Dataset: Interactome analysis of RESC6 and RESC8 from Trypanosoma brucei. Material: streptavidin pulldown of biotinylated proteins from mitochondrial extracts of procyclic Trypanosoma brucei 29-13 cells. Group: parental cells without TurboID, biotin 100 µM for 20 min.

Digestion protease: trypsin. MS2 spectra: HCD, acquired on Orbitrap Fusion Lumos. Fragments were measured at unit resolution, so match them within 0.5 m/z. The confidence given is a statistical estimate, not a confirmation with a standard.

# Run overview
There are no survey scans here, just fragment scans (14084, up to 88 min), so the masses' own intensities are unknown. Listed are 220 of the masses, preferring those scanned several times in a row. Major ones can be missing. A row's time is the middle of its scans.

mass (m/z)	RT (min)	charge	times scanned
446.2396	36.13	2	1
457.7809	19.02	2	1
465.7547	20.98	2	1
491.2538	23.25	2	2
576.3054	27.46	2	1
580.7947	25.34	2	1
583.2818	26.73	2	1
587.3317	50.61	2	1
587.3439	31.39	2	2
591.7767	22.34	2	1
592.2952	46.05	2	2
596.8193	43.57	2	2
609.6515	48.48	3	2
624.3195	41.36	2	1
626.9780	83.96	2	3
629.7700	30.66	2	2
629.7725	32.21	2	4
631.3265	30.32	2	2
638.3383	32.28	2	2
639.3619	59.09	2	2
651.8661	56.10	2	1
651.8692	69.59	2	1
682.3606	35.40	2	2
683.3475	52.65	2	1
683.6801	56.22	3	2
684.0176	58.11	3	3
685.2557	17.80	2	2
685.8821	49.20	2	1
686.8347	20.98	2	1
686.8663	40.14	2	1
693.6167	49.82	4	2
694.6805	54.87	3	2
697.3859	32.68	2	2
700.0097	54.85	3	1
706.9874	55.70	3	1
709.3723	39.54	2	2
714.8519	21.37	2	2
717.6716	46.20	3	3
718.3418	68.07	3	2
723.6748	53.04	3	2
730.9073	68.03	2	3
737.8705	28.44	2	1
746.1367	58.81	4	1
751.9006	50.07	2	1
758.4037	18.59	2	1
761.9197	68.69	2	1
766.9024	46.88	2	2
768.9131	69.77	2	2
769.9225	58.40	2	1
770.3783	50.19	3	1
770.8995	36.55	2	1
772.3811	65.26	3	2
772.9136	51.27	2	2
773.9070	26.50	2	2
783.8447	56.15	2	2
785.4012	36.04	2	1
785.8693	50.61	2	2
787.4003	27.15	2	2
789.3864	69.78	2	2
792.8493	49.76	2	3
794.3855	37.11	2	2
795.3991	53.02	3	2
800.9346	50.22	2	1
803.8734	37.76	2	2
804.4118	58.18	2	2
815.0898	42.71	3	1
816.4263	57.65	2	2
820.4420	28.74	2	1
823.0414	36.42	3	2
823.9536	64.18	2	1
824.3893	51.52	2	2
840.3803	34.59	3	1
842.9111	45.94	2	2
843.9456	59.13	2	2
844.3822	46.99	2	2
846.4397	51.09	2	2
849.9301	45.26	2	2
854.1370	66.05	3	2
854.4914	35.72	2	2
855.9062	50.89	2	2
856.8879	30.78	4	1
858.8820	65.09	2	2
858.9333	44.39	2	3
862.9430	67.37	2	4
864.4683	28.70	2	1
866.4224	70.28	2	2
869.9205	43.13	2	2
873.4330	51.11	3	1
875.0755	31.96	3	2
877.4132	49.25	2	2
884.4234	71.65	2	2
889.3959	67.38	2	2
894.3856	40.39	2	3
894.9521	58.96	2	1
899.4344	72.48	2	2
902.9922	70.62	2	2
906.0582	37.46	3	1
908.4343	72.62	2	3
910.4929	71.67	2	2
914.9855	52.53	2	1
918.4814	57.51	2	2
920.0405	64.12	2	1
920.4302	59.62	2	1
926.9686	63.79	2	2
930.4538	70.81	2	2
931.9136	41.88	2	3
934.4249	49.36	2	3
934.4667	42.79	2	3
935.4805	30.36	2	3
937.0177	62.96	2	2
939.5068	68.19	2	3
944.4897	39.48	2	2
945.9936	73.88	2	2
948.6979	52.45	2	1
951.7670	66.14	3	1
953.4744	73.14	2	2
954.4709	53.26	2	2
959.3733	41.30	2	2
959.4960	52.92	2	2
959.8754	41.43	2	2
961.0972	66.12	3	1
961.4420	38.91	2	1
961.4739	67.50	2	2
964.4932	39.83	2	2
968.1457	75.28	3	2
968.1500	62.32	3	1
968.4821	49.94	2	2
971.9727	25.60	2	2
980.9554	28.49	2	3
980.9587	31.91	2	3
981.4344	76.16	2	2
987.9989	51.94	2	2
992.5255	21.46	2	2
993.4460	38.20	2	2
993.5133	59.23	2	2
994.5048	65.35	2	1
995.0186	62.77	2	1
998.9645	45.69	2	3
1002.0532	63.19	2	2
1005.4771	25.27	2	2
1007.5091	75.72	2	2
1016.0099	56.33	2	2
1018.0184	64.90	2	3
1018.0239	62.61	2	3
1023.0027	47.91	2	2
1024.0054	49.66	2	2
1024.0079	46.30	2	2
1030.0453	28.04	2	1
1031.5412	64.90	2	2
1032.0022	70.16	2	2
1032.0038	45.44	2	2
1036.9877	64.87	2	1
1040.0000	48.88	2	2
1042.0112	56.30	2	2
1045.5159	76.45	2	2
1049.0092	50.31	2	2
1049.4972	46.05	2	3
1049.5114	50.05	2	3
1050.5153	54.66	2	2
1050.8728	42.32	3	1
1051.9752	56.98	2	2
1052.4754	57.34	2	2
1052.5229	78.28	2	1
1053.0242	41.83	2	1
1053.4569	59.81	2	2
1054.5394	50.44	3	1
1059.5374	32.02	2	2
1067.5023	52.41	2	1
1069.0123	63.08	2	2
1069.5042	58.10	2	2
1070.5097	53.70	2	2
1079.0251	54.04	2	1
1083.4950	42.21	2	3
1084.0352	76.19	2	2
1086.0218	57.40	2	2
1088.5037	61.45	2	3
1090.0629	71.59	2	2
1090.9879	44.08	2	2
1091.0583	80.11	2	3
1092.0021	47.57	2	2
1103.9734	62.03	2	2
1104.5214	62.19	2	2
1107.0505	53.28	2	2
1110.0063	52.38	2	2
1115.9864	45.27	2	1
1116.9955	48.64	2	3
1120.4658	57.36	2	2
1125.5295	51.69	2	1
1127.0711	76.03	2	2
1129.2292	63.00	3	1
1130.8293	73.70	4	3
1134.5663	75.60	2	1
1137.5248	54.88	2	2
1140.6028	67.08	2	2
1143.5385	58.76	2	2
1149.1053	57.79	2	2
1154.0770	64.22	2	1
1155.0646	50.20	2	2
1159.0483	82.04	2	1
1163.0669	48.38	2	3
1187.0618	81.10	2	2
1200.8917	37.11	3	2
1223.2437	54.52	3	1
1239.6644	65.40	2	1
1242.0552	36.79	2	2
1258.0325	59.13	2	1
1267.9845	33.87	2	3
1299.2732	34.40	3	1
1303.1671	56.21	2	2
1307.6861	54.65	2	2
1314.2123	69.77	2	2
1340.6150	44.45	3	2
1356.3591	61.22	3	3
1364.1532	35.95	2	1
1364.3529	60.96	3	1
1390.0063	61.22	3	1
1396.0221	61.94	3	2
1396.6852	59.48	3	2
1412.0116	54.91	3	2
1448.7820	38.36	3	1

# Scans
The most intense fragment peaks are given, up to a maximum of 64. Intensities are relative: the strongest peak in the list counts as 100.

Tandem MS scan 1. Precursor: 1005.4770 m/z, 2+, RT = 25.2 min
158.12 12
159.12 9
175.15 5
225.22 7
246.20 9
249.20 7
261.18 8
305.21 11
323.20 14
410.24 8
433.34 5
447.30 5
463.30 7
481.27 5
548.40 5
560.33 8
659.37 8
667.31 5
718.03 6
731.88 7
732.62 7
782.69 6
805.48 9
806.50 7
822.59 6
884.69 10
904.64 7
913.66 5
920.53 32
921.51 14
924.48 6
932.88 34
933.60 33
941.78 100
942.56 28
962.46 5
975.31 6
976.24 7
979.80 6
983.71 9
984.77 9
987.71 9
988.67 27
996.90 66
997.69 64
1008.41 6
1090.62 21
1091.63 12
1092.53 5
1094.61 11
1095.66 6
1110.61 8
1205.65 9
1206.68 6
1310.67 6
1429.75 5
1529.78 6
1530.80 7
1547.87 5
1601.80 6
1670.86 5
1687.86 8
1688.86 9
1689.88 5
Interpreted peaks:
- 261.18: y2
- 447.30: y3
- 548.40: y4
- 806.50: y6
- 1090.62: y8
- 1205.65: y9
- 433.34: b3
- 805.48: b6
- 920.53: b7
- 731.88: b11++
- 932.88: b14++
- 249.20: a2
- 996.90: parent-H2O++
- 921.51: b7 iso1
- 1091.63: y8 iso1
- 1206.68: y9 iso1
Interpretation: YIRENEDRQEETWNK (confidence 0.99)

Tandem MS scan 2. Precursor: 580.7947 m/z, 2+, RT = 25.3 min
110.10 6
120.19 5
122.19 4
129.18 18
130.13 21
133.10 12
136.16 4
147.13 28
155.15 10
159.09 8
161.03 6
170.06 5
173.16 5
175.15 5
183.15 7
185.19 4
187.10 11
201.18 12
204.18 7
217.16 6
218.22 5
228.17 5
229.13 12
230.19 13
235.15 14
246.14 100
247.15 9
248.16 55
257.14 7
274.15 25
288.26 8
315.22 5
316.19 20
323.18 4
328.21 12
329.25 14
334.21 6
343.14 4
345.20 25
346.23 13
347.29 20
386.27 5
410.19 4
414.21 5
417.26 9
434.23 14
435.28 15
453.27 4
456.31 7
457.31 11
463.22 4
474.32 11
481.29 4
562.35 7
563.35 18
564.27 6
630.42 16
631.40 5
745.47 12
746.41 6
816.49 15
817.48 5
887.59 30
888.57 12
Interpreted peaks:
- 147.13: y1
- 218.22: y2
- 346.23: y3
- 474.32: y4
- 630.42: y6
- 745.47: y7
- 816.49: y8
- 887.59: y9
- 274.15: b2
- 345.20: b3
- 129.18: y1-H2O
- 130.13: y1-NH3
- 201.18: y2-NH3
- 328.21: y3-H2O
- 329.25: y3-NH3
- 456.31: y4-H2O
- 457.31: y4-NH3
- 133.10: a1
- 246.14: a2
- 631.40: y6 iso1
- 746.41: y7 iso1
- 817.48: y8 iso1
- 888.57: y9 iso1
Interpretation: C(cam)LAADGVQQAK (confidence 0.99)

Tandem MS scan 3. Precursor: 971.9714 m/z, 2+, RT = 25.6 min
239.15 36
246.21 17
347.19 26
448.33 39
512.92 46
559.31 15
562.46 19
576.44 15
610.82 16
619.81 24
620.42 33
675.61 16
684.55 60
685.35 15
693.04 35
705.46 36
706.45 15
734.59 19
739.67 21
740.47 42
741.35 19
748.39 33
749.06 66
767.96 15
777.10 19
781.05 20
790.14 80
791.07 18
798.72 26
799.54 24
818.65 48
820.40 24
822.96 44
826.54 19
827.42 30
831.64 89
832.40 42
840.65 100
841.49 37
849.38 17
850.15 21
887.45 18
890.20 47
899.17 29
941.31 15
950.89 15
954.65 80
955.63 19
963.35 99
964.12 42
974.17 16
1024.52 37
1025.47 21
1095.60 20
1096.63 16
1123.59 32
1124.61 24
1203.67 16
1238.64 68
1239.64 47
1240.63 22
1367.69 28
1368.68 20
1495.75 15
Interpreted peaks:
- 246.21: y2
- 347.19: y3
- 448.33: y4
- 576.44: y5
- 705.46: y6
- 820.40: y7
- 1203.67: y10
- 239.15: b2
- 740.47: b6
- 887.45: b7
- 1024.52: b8
- 512.92: b8++
- 1123.59: b9
- 562.46: b9++
- 1238.64: b10
- 619.81: b10++
- 1367.69: b11
- 684.55: b11++
- 1495.75: b12
- 748.39: b12++
- 899.17: b15++
- 559.31: y5-NH3
- 1095.60: a9
- 963.35: parent-H2O++
- 706.45: y6 iso1
- 741.35: b6 iso1
- 1025.47: b8 iso1
- 1124.61: b9 iso1
- 1239.64: b10 iso1
- 1368.68: b11 iso1
Interpretation: HTTERDFHVDEQTTVK (confidence 0.99)

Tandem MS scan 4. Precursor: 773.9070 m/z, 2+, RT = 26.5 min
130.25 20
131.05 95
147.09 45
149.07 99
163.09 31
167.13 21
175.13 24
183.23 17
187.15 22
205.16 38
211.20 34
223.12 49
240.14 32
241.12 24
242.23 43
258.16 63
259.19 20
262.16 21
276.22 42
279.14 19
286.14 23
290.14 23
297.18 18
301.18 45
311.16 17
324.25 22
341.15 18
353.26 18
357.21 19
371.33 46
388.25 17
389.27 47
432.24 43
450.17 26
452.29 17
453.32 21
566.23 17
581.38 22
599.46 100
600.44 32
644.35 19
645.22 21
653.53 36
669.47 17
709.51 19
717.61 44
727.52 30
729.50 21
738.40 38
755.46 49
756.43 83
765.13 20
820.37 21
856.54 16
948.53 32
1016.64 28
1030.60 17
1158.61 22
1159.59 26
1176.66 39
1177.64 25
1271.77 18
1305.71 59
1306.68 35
Interpreted peaks:
- 147.09: y1
- 276.22: y2
- 389.27: y3
- 599.46: y5
- 727.52: y6
- 856.54: y7
- 1016.64: y8
- 1176.66: y9
- 1305.71: y10
- 653.53: y10++
- 717.61: y11++
- 242.23: b2
- 371.33: b3
- 820.37: b6
- 948.53: b7
- 1158.61: b9
- 1271.77: b10
- 581.38: y5-H2O
- 709.51: y6-H2O
- 1159.59: y9-NH3
- 644.35: y10-H2O++
- 353.26: b3-H2O
- 765.13: parent-H2O++
- 600.44: y5 iso1
- 1177.64: y9 iso1
- 1306.68: y10 iso1
Interpretation: LKEC(cam)C(cam)EKPLLEK (confidence 0.99)

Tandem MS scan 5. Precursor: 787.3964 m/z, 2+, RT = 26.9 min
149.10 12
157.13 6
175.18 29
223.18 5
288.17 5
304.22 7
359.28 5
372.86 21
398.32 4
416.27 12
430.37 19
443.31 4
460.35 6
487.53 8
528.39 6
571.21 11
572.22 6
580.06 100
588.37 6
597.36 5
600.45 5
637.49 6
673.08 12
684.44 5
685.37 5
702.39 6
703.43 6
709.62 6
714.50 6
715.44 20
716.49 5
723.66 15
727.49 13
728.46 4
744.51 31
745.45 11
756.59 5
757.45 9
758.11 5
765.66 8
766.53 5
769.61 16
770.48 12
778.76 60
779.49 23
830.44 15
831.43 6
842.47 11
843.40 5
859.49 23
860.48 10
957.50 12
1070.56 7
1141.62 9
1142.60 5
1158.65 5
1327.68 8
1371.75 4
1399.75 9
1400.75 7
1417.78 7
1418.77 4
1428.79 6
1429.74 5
Interpreted peaks:
- 175.18: y1
- 304.22: y2
- 460.35: y3
- 597.36: y4
- 744.51: y5
- 859.49: y6
- 430.37: y6++
- 1158.65: y9
- 580.06: y9++
- 637.49: y10++
- 673.08: y11++
- 723.66: y12++
- 416.27: b4
- 600.45: b6
- 715.44: b7
- 830.44: b8
- 1399.75: b12
- 157.13: y1-H2O
- 443.31: y3-NH3
- 727.49: y5-NH3
- 842.47: y6-NH3
- 957.50: y7-NH3
- 1070.56: y8-NH3
- 1141.62: y9-NH3
- 1327.68: y11-NH3
- 1428.79: y12-NH3
- 398.32: b4-H2O
- 1371.75: a12
- 778.76: parent-H2O++
- 716.49: b7 iso1
- 728.46: y5-NH3 iso1
- 745.45: y5 iso1
- 831.43: b8 iso1
- 843.40: y6-NH3 iso1
- 860.48: y6 iso1
- 1142.60: y9-NH3 iso1
- 1400.75: b12 iso1
- 1429.74: y12-NH3 iso1
Interpretation: KTADALDDFHRER (confidence 0.99)

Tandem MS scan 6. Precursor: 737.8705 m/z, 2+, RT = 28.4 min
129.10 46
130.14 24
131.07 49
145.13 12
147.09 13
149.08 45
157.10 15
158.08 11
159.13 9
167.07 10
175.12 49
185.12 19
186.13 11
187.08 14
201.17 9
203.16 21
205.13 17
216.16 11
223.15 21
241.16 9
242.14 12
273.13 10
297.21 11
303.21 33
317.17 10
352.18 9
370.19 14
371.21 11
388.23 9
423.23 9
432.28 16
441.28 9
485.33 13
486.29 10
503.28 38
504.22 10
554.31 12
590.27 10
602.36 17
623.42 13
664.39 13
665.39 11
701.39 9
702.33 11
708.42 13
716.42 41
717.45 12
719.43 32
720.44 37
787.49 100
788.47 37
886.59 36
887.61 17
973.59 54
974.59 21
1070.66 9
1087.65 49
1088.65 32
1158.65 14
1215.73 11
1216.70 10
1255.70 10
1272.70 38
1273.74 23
Interpreted peaks:
- 303.21: y2
- 432.28: y3
- 503.28: y4
- 602.36: y5
- 716.42: y6
- 787.49: y7
- 886.59: y8
- 973.59: y9
- 1087.65: y10
- 1158.65: y11
- 1215.73: y12
- 1272.70: y13
- 203.16: b2
- 317.17: b4
- 388.23: b5
- 157.10: y1-H2O
- 1255.70: y13-NH3
- 185.12: b2-H2O
- 242.14: b3-H2O
- 370.19: b5-H2O
- 175.12: y1 or a2
- 485.33: y4-H2O or b6-NH3
- 504.22: y4 iso1
- 717.45: y6 iso1
- 788.47: y7 iso1
- 887.61: y8 iso1
- 974.59: y9 iso1
- 1088.65: y10 iso1
- 1216.70: y12 iso1
- 1273.74: y13 iso1
Interpretation: TTGGANSVANVAEQR (confidence 0.99)

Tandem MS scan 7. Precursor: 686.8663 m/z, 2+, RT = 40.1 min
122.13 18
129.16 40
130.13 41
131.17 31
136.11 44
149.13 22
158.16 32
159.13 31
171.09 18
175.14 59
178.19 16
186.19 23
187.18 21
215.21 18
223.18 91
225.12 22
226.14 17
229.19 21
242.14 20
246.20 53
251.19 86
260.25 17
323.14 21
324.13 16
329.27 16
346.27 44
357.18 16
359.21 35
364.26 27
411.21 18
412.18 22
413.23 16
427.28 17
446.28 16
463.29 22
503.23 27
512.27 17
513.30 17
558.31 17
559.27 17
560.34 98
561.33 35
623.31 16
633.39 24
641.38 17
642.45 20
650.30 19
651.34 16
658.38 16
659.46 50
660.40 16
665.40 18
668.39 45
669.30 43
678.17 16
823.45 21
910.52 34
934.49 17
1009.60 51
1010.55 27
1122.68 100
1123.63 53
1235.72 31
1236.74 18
Interpreted peaks:
- 175.14: y1
- 246.20: y2
- 359.21: y3
- 823.45: y7
- 412.18: y7++
- 910.52: y8
- 1009.60: y9
- 1122.68: y10
- 1235.72: y11
- 251.19: b2
- 364.26: b3
- 463.29: b4
- 158.16: y1-NH3
- 229.19: y2-NH3
- 346.27: b3-H2O
- 223.18: a2
- 678.17: parent-H2O++
- 136.11: Y immonium
- 1010.55: y9 iso1
- 1123.63: y10 iso1
- 1236.74: y11 iso1
Interpretation: HLIVSGEYDIAR (confidence 0.99)

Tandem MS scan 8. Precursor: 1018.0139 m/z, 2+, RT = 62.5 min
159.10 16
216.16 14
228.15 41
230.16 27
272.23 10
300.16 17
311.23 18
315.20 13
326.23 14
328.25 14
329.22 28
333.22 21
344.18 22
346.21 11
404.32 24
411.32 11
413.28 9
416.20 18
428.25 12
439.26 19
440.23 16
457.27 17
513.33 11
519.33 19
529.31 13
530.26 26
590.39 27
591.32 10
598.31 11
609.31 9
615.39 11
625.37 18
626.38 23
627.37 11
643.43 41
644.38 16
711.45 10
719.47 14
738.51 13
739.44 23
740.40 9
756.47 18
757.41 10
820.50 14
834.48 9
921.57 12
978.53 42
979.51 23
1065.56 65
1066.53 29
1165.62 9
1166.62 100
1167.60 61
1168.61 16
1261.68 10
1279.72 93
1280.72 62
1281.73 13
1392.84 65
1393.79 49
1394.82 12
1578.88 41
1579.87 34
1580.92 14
Interpreted peaks:
- 333.22: y2
- 404.32: y3
- 519.33: y4
- 590.39: y5
- 719.47: y6
- 820.50: y7
- 921.57: y8
- 978.53: y9
- 1065.56: y10
- 1166.62: y11
- 1279.72: y12
- 1392.84: y13
- 1578.88: y14
- 228.15: b2
- 329.22: b3
- 457.27: b4
- 643.43: b5
- 756.47: b6
- 315.20: y2-H2O
- 1261.68: y12-H2O
- 311.23: b3-H2O
- 439.26: b4-H2O
- 625.37: b5-H2O
- 626.38: b5-NH3
- 738.51: b6-H2O
- 739.44: b6-NH3
- 615.39: a5
- 159.10: W immonium
- 591.32: y5 iso1
- 627.37: b5-NH3 iso1
- 644.38: b5 iso1
- 740.40: b6-NH3 iso1
- 757.41: b6 iso1
- 979.51: y9 iso1
- 1066.53: y10 iso1
- 1167.60: y11 iso1
- 1280.72: y12 iso1
- 1393.79: y13 iso1
- 1579.87: y14 iso1
Interpretation: INTQWLLTSGTTEAN(deam)AWK (confidence 0.99)

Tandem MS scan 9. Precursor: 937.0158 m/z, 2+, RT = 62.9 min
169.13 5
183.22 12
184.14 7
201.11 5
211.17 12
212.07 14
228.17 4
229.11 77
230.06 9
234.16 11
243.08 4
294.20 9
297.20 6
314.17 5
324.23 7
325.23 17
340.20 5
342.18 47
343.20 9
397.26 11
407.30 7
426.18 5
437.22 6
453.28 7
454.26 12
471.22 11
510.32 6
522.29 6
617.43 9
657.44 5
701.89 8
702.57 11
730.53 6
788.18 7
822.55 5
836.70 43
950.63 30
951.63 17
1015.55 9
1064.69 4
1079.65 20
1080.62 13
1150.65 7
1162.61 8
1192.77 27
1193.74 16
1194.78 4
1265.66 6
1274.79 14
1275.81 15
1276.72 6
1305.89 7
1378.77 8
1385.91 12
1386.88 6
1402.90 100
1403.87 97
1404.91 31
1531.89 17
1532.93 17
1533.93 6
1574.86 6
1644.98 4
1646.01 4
Interpreted peaks:
- 617.43: y5
- 730.53: y6
- 950.63: y8
- 1079.65: y9
- 1192.77: y10
- 1305.89: y11
- 1402.90: y12
- 701.89: y12++
- 1531.89: y13
- 1644.98: y14
- 229.11: b2
- 342.18: b3
- 471.22: b4
- 1385.91: y12-NH3
- 211.17: b2-H2O
- 212.07: b2-NH3
- 324.23: b3-H2O
- 325.23: b3-NH3
- 453.28: b4-H2O
- 454.26: b4-NH3
- 201.11: a2
- 314.17: a3
- 951.63: y8 iso1
- 1080.62: y9 iso1
- 1193.74: y10 iso1
- 1386.88: y12-NH3 iso1
- 1403.87: y12 iso1
- 1532.93: y13 iso1
- 1646.01: y14 iso1
Interpretation: NNLEPILEGYISNLRK (confidence 0.99)

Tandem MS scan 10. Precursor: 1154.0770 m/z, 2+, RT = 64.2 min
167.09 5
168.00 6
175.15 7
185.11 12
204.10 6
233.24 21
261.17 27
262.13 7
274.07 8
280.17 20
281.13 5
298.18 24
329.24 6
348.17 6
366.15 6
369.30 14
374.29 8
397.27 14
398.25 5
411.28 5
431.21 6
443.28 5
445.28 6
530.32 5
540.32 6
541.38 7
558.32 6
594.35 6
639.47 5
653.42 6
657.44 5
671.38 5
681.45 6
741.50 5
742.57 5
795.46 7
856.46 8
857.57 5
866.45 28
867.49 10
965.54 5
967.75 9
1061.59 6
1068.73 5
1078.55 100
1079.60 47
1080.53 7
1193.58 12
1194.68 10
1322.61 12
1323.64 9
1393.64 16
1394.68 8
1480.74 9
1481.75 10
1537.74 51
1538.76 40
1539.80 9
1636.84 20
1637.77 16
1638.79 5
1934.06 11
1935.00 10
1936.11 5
Interpreted peaks:
- 175.15: y1
- 431.21: y4
- 594.35: y5
- 681.45: y6
- 795.46: y7
- 866.45: y8
- 1078.55: y10
- 1193.58: y11
- 1322.61: y12
- 1393.64: y13
- 1480.74: y14
- 1537.74: y15
- 1636.84: y16
- 261.17: b2
- 558.32: b5
- 671.38: b6
- 1061.59: y10-NH3
- 540.32: b5-H2O
- 541.38: b5-NH3
- 653.42: b6-H2O
- 233.24: a2
- 443.28: a4
- 530.32: a5
- 967.75: y19++ or b10-H2O
- 1934.06: b19 or y19
- 867.49: y8 iso1
- 1079.60: y10 iso1
- 1194.68: y11 iso1
- 1323.64: y12 iso1
- 1394.68: y13 iso1
- 1481.75: y14 iso1
- 1538.76: y15 iso1
- 1637.77: y16 iso1
Interpretation: FLLPSLVGSAEDPDANSYGAQR (confidence 0.99)

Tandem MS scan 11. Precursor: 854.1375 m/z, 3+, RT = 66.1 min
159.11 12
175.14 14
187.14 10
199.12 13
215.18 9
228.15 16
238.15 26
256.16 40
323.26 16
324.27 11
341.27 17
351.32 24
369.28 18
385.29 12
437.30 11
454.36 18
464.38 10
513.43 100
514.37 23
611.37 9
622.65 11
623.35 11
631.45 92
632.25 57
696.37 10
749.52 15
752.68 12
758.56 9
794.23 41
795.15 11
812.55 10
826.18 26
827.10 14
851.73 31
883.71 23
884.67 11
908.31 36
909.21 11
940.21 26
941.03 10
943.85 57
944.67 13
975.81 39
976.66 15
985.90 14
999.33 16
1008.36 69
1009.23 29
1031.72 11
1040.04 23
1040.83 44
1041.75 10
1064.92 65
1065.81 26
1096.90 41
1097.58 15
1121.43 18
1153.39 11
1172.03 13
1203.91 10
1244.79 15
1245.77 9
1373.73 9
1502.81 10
Interpreted peaks:
- 175.14: y1
- 385.29: y3
- 513.43: y4
- 812.55: y7
- 631.45: y11++
- 696.37: y12++
- 752.68: y13++
- 826.18: y14++
- 883.71: y15++
- 940.21: y16++
- 975.81: y17++
- 1040.04: y18++
- 1096.90: y19++
- 1153.39: y20++
- 1203.91: y21++
- 256.16: b3
- 369.28: b4
- 611.37: b6
- 758.56: b21+++
- 1244.79: y11-NH3
- 622.65: y11-H2O++
- 238.15: b3-H2O
- 351.32: b4-H2O
- 228.15: a3
- 341.27: a4
- 454.36: a5
- 464.38: b5-H2O or y12+++
- 514.37: y4 iso1
- 1245.77: y11-NH3 iso1
Interpretation: GPTLLEALDM(ox)LEPPVRPSDKPLR (confidence 0.99)

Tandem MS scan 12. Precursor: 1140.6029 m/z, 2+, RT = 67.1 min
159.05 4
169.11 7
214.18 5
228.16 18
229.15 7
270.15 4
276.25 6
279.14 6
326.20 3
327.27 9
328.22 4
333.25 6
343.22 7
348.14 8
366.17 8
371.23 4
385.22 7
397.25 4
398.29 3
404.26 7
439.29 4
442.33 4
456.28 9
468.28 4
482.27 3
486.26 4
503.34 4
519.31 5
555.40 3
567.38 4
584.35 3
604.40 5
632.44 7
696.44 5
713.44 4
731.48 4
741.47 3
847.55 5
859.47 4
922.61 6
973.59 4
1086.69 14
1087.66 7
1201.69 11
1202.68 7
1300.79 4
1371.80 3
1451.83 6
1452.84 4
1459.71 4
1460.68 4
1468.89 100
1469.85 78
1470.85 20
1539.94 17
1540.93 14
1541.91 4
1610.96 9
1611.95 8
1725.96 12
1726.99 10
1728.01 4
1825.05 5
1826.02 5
Interpreted peaks:
- 276.25: y2
- 519.31: y4
- 632.44: y5
- 731.48: y6
- 859.47: y7
- 973.59: y8
- 1086.69: y9
- 1201.69: y10
- 1300.79: y11
- 1371.80: y12
- 1468.89: y13
- 1539.94: y14
- 1610.96: y15
- 1725.96: y16
- 1825.05: y17
- 228.16: b2
- 327.27: b3
- 456.28: b4
- 555.40: b5
- 741.47: b7
- 1451.83: y13-NH3
- 439.29: b4-NH3
- 1087.66: y9 iso1
- 1202.68: y10 iso1
- 1452.84: y13-NH3 iso1
- 1469.85: y13 iso1
- 1540.93: y14 iso1
- 1611.95: y15 iso1
- 1726.99: y16 iso1
- 1826.02: y17 iso1
Interpretation: LNVEVDAAPAVDLNQVLNETR (confidence 0.99)

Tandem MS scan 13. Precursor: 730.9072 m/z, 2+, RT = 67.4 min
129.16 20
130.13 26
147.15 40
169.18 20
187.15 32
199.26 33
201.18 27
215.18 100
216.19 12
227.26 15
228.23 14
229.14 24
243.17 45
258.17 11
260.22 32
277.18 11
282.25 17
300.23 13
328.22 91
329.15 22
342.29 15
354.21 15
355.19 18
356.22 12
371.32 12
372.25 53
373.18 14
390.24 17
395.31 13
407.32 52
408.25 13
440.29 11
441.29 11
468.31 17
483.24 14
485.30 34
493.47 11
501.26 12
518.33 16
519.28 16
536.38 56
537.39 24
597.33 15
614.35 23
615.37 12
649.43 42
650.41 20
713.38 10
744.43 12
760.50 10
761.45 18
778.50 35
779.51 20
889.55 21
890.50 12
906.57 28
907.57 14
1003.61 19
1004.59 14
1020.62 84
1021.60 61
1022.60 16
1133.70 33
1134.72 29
Interpreted peaks:
- 147.15: y1
- 260.22: y2
- 407.32: y3
- 536.38: y4
- 649.43: y5
- 778.50: y6
- 906.57: y7
- 1020.62: y8
- 1133.70: y9
- 215.18: b2
- 328.22: b3
- 441.29: b4
- 129.16: y1-H2O
- 130.13: y1-NH3
- 518.33: y4-H2O
- 760.50: y6-H2O
- 761.45: y6-NH3
- 889.55: y7-NH3
- 1003.61: y8-NH3
- 187.15: a2
- 300.23: a3
- 408.25: y3 iso1
- 650.41: y5 iso1
- 779.51: y6 iso1
- 890.50: y7-NH3 iso1
- 1004.59: y8-NH3 iso1
- 1021.60: y8 iso1
- 1134.72: y9 iso1
Interpretation: VDLLNQEIEFLK (confidence 0.99)

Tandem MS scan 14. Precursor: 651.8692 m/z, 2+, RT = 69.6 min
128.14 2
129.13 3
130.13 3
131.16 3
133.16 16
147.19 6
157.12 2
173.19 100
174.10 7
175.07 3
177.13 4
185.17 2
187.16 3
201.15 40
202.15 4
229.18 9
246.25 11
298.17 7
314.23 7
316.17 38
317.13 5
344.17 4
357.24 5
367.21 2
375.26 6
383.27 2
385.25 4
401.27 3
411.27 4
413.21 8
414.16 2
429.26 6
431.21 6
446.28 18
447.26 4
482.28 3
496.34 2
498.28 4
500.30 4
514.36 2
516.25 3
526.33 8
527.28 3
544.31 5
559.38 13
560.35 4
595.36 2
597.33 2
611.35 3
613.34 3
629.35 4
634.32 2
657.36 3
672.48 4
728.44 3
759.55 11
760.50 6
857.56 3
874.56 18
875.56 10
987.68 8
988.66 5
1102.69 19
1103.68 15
Interpreted peaks:
- 147.19: y1
- 246.25: y2
- 375.26: y3
- 446.28: y4
- 559.38: y5
- 672.48: y6
- 759.55: y7
- 874.56: y8
- 987.68: y9
- 1102.69: y10
- 201.15: b2
- 316.17: b3
- 544.31: b5
- 129.13: y1-H2O
- 229.18: y2-NH3
- 357.24: y3-H2O
- 298.17: b3-H2O
- 411.27: b4-H2O
- 526.33: b5-H2O
- 613.34: b6-H2O
- 173.19: a2
- 401.27: a4
- 516.25: a5
- 447.26: y4 iso1
- 560.35: y5 iso1
- 760.50: y7 iso1
- 875.56: y8 iso1
- 988.66: y9 iso1
- 1103.68: y10 iso1
Interpretation: SLDLDSIIAEVK (confidence 0.99)

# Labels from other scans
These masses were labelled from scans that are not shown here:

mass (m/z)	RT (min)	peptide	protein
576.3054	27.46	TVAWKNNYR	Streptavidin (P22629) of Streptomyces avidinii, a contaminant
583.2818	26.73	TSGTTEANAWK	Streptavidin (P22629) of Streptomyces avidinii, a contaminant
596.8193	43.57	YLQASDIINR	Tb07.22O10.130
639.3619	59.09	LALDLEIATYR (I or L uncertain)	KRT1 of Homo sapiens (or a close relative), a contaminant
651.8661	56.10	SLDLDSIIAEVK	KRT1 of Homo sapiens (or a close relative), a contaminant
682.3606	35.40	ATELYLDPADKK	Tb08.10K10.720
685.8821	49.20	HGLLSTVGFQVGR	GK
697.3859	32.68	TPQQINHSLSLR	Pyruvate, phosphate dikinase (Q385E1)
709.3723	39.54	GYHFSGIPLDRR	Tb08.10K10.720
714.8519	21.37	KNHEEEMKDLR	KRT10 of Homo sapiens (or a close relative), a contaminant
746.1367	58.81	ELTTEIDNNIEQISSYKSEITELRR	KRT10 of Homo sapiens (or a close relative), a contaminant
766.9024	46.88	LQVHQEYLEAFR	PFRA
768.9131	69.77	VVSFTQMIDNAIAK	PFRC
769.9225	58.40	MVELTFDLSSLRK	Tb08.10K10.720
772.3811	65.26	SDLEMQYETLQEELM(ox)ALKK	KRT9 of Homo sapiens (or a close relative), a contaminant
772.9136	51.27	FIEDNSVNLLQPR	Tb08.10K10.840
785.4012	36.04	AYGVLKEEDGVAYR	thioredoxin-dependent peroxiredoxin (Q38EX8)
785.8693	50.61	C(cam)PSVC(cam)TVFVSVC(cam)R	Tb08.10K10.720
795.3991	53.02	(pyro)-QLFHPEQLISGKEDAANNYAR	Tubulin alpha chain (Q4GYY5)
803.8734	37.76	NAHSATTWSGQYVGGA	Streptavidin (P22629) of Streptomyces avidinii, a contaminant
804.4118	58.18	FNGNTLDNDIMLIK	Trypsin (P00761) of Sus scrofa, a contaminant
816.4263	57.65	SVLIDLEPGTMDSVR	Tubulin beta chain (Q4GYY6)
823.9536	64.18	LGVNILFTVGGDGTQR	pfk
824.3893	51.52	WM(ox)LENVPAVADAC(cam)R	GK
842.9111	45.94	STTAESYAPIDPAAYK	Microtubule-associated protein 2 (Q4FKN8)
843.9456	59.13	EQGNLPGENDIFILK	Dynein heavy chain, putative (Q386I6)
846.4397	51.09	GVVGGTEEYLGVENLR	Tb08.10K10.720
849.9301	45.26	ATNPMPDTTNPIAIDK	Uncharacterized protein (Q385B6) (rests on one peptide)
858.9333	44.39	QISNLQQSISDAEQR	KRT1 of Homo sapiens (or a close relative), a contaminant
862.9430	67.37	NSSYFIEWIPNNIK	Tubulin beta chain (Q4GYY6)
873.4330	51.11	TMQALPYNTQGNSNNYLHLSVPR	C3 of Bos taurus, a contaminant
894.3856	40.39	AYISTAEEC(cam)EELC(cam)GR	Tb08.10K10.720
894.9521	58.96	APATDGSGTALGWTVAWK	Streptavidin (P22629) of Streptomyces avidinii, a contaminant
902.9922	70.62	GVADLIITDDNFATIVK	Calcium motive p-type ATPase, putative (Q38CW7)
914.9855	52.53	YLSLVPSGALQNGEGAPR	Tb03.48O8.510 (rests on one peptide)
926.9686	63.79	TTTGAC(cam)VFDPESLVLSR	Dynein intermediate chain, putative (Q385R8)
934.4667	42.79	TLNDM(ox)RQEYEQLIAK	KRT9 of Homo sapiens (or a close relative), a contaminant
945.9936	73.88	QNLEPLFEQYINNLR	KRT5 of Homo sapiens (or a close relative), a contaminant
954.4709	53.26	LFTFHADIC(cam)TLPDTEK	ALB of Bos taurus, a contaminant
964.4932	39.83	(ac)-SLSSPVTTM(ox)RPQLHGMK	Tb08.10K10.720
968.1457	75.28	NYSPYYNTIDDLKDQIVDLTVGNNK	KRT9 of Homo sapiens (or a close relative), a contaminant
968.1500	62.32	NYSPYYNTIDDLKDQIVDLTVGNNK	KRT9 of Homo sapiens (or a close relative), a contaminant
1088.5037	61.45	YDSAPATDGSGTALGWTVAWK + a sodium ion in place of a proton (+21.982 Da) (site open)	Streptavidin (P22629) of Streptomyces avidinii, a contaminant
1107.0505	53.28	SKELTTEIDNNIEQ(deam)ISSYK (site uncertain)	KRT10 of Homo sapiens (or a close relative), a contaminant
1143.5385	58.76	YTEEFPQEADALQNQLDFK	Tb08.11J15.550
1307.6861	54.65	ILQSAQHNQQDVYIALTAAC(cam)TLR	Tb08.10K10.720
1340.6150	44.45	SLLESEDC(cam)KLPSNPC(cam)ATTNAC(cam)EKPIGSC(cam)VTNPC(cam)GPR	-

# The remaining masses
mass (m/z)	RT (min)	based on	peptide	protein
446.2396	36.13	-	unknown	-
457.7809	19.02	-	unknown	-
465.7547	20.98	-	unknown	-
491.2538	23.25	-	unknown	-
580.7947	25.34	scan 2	C(cam)LAADGVQQAK	Tb08.11J15.550
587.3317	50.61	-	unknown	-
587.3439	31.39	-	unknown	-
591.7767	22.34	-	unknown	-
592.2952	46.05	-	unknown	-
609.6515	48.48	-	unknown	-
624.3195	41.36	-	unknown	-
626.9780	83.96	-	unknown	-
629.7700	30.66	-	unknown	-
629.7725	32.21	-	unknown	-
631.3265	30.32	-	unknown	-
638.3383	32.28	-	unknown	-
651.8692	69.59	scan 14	SLDLDSIIAEVK	KRT1 of Homo sapiens (or a close relative), a contaminant
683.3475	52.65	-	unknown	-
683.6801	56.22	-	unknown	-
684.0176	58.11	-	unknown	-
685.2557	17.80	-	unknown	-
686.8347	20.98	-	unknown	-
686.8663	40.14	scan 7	HLIVSGEYDIAR	Uncharacterized protein (Q38E88)
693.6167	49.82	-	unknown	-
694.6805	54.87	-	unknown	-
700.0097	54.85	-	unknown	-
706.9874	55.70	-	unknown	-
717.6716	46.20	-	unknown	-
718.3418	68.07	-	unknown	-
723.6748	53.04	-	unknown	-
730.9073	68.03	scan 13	VDLLNQEIEFLK	KRT2 of Homo sapiens (or a close relative), a contaminant
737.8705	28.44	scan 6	TTGGANSVANVAEQR	Tb05.1P6.560
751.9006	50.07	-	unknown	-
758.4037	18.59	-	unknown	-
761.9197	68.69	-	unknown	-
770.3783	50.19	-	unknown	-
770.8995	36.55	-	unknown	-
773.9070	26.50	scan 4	LKEC(cam)C(cam)EKPLLEK	ALB of Homo sapiens, a contaminant
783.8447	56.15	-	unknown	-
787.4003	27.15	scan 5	KTADALDDFHRER	Tb08.10K10.720
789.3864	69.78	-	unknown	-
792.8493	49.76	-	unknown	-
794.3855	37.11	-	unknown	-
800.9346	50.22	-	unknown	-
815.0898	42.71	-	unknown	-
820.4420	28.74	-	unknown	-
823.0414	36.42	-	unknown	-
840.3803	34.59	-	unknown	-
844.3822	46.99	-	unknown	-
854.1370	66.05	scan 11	GPTLLEALDM(ox)LEPPVRPSDKPLR	TEF1
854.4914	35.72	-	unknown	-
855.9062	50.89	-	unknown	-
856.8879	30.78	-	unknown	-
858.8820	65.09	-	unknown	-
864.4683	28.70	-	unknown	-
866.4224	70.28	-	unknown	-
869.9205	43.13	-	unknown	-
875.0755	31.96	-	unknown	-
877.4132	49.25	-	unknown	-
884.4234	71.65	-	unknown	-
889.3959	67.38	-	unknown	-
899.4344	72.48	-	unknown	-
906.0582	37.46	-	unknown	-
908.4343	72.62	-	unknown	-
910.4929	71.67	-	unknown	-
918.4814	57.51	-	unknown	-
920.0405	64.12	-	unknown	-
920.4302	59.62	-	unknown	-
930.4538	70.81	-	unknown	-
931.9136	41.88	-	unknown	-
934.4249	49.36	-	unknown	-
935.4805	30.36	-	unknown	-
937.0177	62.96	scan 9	NNLEPILEGYISNLRK	-
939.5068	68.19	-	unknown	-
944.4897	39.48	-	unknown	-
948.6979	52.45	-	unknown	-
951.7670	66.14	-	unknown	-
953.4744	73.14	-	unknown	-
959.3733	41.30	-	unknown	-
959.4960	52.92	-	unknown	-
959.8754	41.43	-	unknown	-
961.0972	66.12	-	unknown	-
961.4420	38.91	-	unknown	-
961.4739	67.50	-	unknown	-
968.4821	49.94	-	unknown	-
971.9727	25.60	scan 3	HTTERDFHVDEQTTVK	SERPINA1 of Bos taurus, a contaminant
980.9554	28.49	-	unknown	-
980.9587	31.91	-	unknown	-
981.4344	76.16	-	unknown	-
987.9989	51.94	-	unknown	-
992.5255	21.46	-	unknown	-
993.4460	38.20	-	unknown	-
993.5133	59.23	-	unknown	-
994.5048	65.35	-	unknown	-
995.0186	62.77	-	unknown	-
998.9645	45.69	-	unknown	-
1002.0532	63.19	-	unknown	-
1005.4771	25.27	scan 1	YIRENEDRQEETWNK	PFRC
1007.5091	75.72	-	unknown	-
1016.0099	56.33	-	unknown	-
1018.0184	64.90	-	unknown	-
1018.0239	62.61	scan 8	INTQWLLTSGTTEAN(deam)AWK	Streptavidin (P22629) of Streptomyces avidinii, a contaminant
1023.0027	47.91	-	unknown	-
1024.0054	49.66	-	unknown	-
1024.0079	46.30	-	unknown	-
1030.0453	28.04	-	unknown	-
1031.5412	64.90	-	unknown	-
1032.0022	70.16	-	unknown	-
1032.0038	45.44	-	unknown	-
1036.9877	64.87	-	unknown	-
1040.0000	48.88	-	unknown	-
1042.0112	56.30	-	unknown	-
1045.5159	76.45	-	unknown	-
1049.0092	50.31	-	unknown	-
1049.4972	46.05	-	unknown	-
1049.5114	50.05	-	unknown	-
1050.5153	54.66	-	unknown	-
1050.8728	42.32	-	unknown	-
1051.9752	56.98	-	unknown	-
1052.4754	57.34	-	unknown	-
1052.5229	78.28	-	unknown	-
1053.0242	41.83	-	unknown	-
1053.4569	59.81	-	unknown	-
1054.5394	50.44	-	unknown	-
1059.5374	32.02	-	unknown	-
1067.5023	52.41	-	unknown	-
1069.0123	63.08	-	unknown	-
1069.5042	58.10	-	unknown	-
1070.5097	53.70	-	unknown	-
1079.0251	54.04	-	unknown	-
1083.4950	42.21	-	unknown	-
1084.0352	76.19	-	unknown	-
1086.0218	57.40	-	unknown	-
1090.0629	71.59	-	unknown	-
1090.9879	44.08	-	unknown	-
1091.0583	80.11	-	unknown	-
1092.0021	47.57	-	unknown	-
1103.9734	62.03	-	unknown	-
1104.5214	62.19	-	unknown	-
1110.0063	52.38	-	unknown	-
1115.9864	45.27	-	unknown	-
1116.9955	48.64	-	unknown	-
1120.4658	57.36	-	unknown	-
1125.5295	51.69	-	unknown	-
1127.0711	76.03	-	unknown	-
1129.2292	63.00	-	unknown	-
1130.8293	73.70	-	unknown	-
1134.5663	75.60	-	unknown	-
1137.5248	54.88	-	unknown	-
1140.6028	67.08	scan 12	LNVEVDAAPAVDLNQVLNETR	-
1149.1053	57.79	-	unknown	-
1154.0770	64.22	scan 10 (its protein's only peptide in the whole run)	FLLPSLVGSAEDPDANSYGAQR	EF-hand domain-containing protein (Q38F99) (rests on one peptide)
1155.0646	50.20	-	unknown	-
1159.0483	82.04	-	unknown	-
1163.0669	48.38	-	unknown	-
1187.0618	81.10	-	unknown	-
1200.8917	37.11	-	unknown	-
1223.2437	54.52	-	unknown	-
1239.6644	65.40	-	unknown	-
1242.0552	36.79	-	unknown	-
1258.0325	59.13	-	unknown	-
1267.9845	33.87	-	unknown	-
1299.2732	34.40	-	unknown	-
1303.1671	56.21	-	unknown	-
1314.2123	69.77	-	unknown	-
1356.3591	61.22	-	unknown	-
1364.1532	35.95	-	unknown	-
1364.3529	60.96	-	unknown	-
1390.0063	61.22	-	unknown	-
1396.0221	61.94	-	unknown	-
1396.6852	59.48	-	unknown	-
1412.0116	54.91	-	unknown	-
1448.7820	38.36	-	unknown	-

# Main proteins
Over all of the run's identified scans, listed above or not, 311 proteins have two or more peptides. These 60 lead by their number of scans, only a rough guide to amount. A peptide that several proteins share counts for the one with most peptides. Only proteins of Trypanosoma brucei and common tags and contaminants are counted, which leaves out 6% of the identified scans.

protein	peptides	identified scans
Streptavidin (P22629, Streptomyces avidinii), a common contaminant	49	420
Keratin, type II cytoskeletal 1 (KRT1, P04264, Homo sapiens), a common contaminant	58	204
Acetyl-CoA carboxylase, putative (Tb08.10K10.720, Q57YR7)	116	187
Keratin, type I cytoskeletal 10 (KRT10, P13645, Homo sapiens), a common contaminant	58	151
Keratin, type I cytoskeletal 9 (KRT9, P35527, Homo sapiens), a common contaminant	45	114
Keratin, type II cytoskeletal 2 epidermal (KRT2, P35908, Homo sapiens), a common contaminant	47	76
73 kDa paraflagellar rod protein (PFRC, Q26789)	40	59
Tubulin beta chain (TB927.1.2330, Q4GYY6)	25	57
3-methylcrotonyl-CoA carboxylase, putative (Tb08.10K10.840, Q57YQ4)	28	54
Tubulin alpha chain (TB927.1.2340, Q4GYY5)	26	53
Trypsin (P00761, Sus scrofa), a common contaminant	25	45
Pyruvate, phosphate dikinase (Tb11.02.4150, Q385E1)	33	44
69 kDa paraflagellar rod protein (PFRA, P22225)	32	44
Keratin, type II cytoskeletal 5 (KRT5, P13647, Homo sapiens), a common contaminant	30	39
Keratin, type I cytoskeletal 14 (KRT14, P02533, Homo sapiens), a common contaminant	28	37
Phosphoenolpyruvate carboxykinase (ATP), glycosomal (P13735)	25	37
Glyceraldehyde-3-phosphate dehydrogenase, glycosomal (P22512)	22	34
Dynein heavy chain, putative (Tb03.27F10.490, Q57WX6)	31	33
Glycerol kinase, glycosomal (GK, Q9NJP9)	20	30
Phosphotransferase (Tb10.70.5800, Q38C41)	20	30
Albumin (ALB, P02769, Bos taurus), a common contaminant	23	27
Dynein heavy chain, putative (Tb11.02.0760, Q386I6)	26	26
Desmoglein-1 (DSG1, Q02413, Homo sapiens), a common contaminant	19	26
Paraflagellar rod protein (Tb03.5L5.480, Q580U4)	23	24
Hornerin (HRNR, Q86YZ3, Homo sapiens), a common contaminant	16	24
Elongation factor 1-alpha 1 (TEF1, P86934)	13	23
Paraflagellar rod component (Tb10.6k15.0810, Q38A18)	21	22
Fructose-bisphosphate aldolase, glycosomal (ALD, P07752)	17	21
Filaggrin-2 (FLG2, Q5D862, Homo sapiens), a common contaminant	15	20
Heat shock 70 kDa protein 4 (P11145)	16	19
ATP-dependent 6-phosphofructokinase (pfk, O15648)	17	18
ATP synthase subunit beta, mitochondrial (Tb427.03.1380, Q9GPE9)	15	18
Paraflagellar rod component, putative (Tb11.01.5100, Q382I7)	15	17
Paraflagellar rod component (Tb08.29O9.260, Q580G8)	12	16
Inosine-5'-monophosphate dehydrogenase (Tb05.1P6.110, Q57ZS7)	12	16
Keratin, type II cytoskeletal 6A (KRT6A, P02538, Homo sapiens), a common contaminant	14	15
ATP synthase subunit alpha, mitochondrial (Tb427.07.7420, Q9GS23)	13	15
Albumin (ALB, P02768, Homo sapiens), a common contaminant	13	15
fumarate reductase (NADH) (Tb05.28F8.460, Q57W38)	13	15
malate dehydrogenase (Tb10.61.0980, Q387X2)	12	15
Flagellum targeting protein kharon1 (Tb10.6k15.1500, Q38A80)	11	15
Keratin, type I cytoskeletal 16 (KRT16, P08779, Homo sapiens), a common contaminant	10	15
Gim5A protein (Tb09.211.2730, Q38DN1)	10	14
Orotidine 5'-phosphate decarboxylase (Tb05.6E7.750, Q57U85)	12	13
Triosephosphate isomerase, glycosomal (P04789)	11	13
Inosine-5'-monophosphate dehydrogenase (P50098)	11	12
Alpha-1-antiproteinase (SERPINA1, P34955, Bos taurus), a common contaminant	9	12
Transketolase (Tb08.11J15.550, Q57YL8)	9	12
Probable calcium-transporting ATPase (TBA1, P35315)	10	11
Voltage-dependent anion-selective channel (25N14.5, Q586M2)	10	11
ADP/ATP translocase (Tb10.61.1810, Q388C4)	8	11
Elongation factor 2 (Tb10.70.2650, Q38BE4)	10	10
Cilia- and flagella-associated protein 45 (Tb08.4A8.180, Q57UZ3)	10	10
Glycerol-3-phosphate dehydrogenase [NAD(+)], glycosomal (GPD, P90593)	9	10
Alpha-2-HS-glycoprotein (AHSG, P12763, Bos taurus), a common contaminant	9	10
Uncharacterized protein (Tb09.160.1790, Q38FL2)	9	10
Mitochondrial processing peptidase alpha subunit, putative (Tb11.02.1480, Q386B6)	9	10
Arginine kinase (Tb09.160.4560, Q38EV2)	9	10
Mitochondrial processing peptidase, beta subunit, putative (Tb05.28F8.230, Q57W51)	8	10
thioredoxin-dependent peroxiredoxin (Tb09.160.4250, Q38EX8)	8	10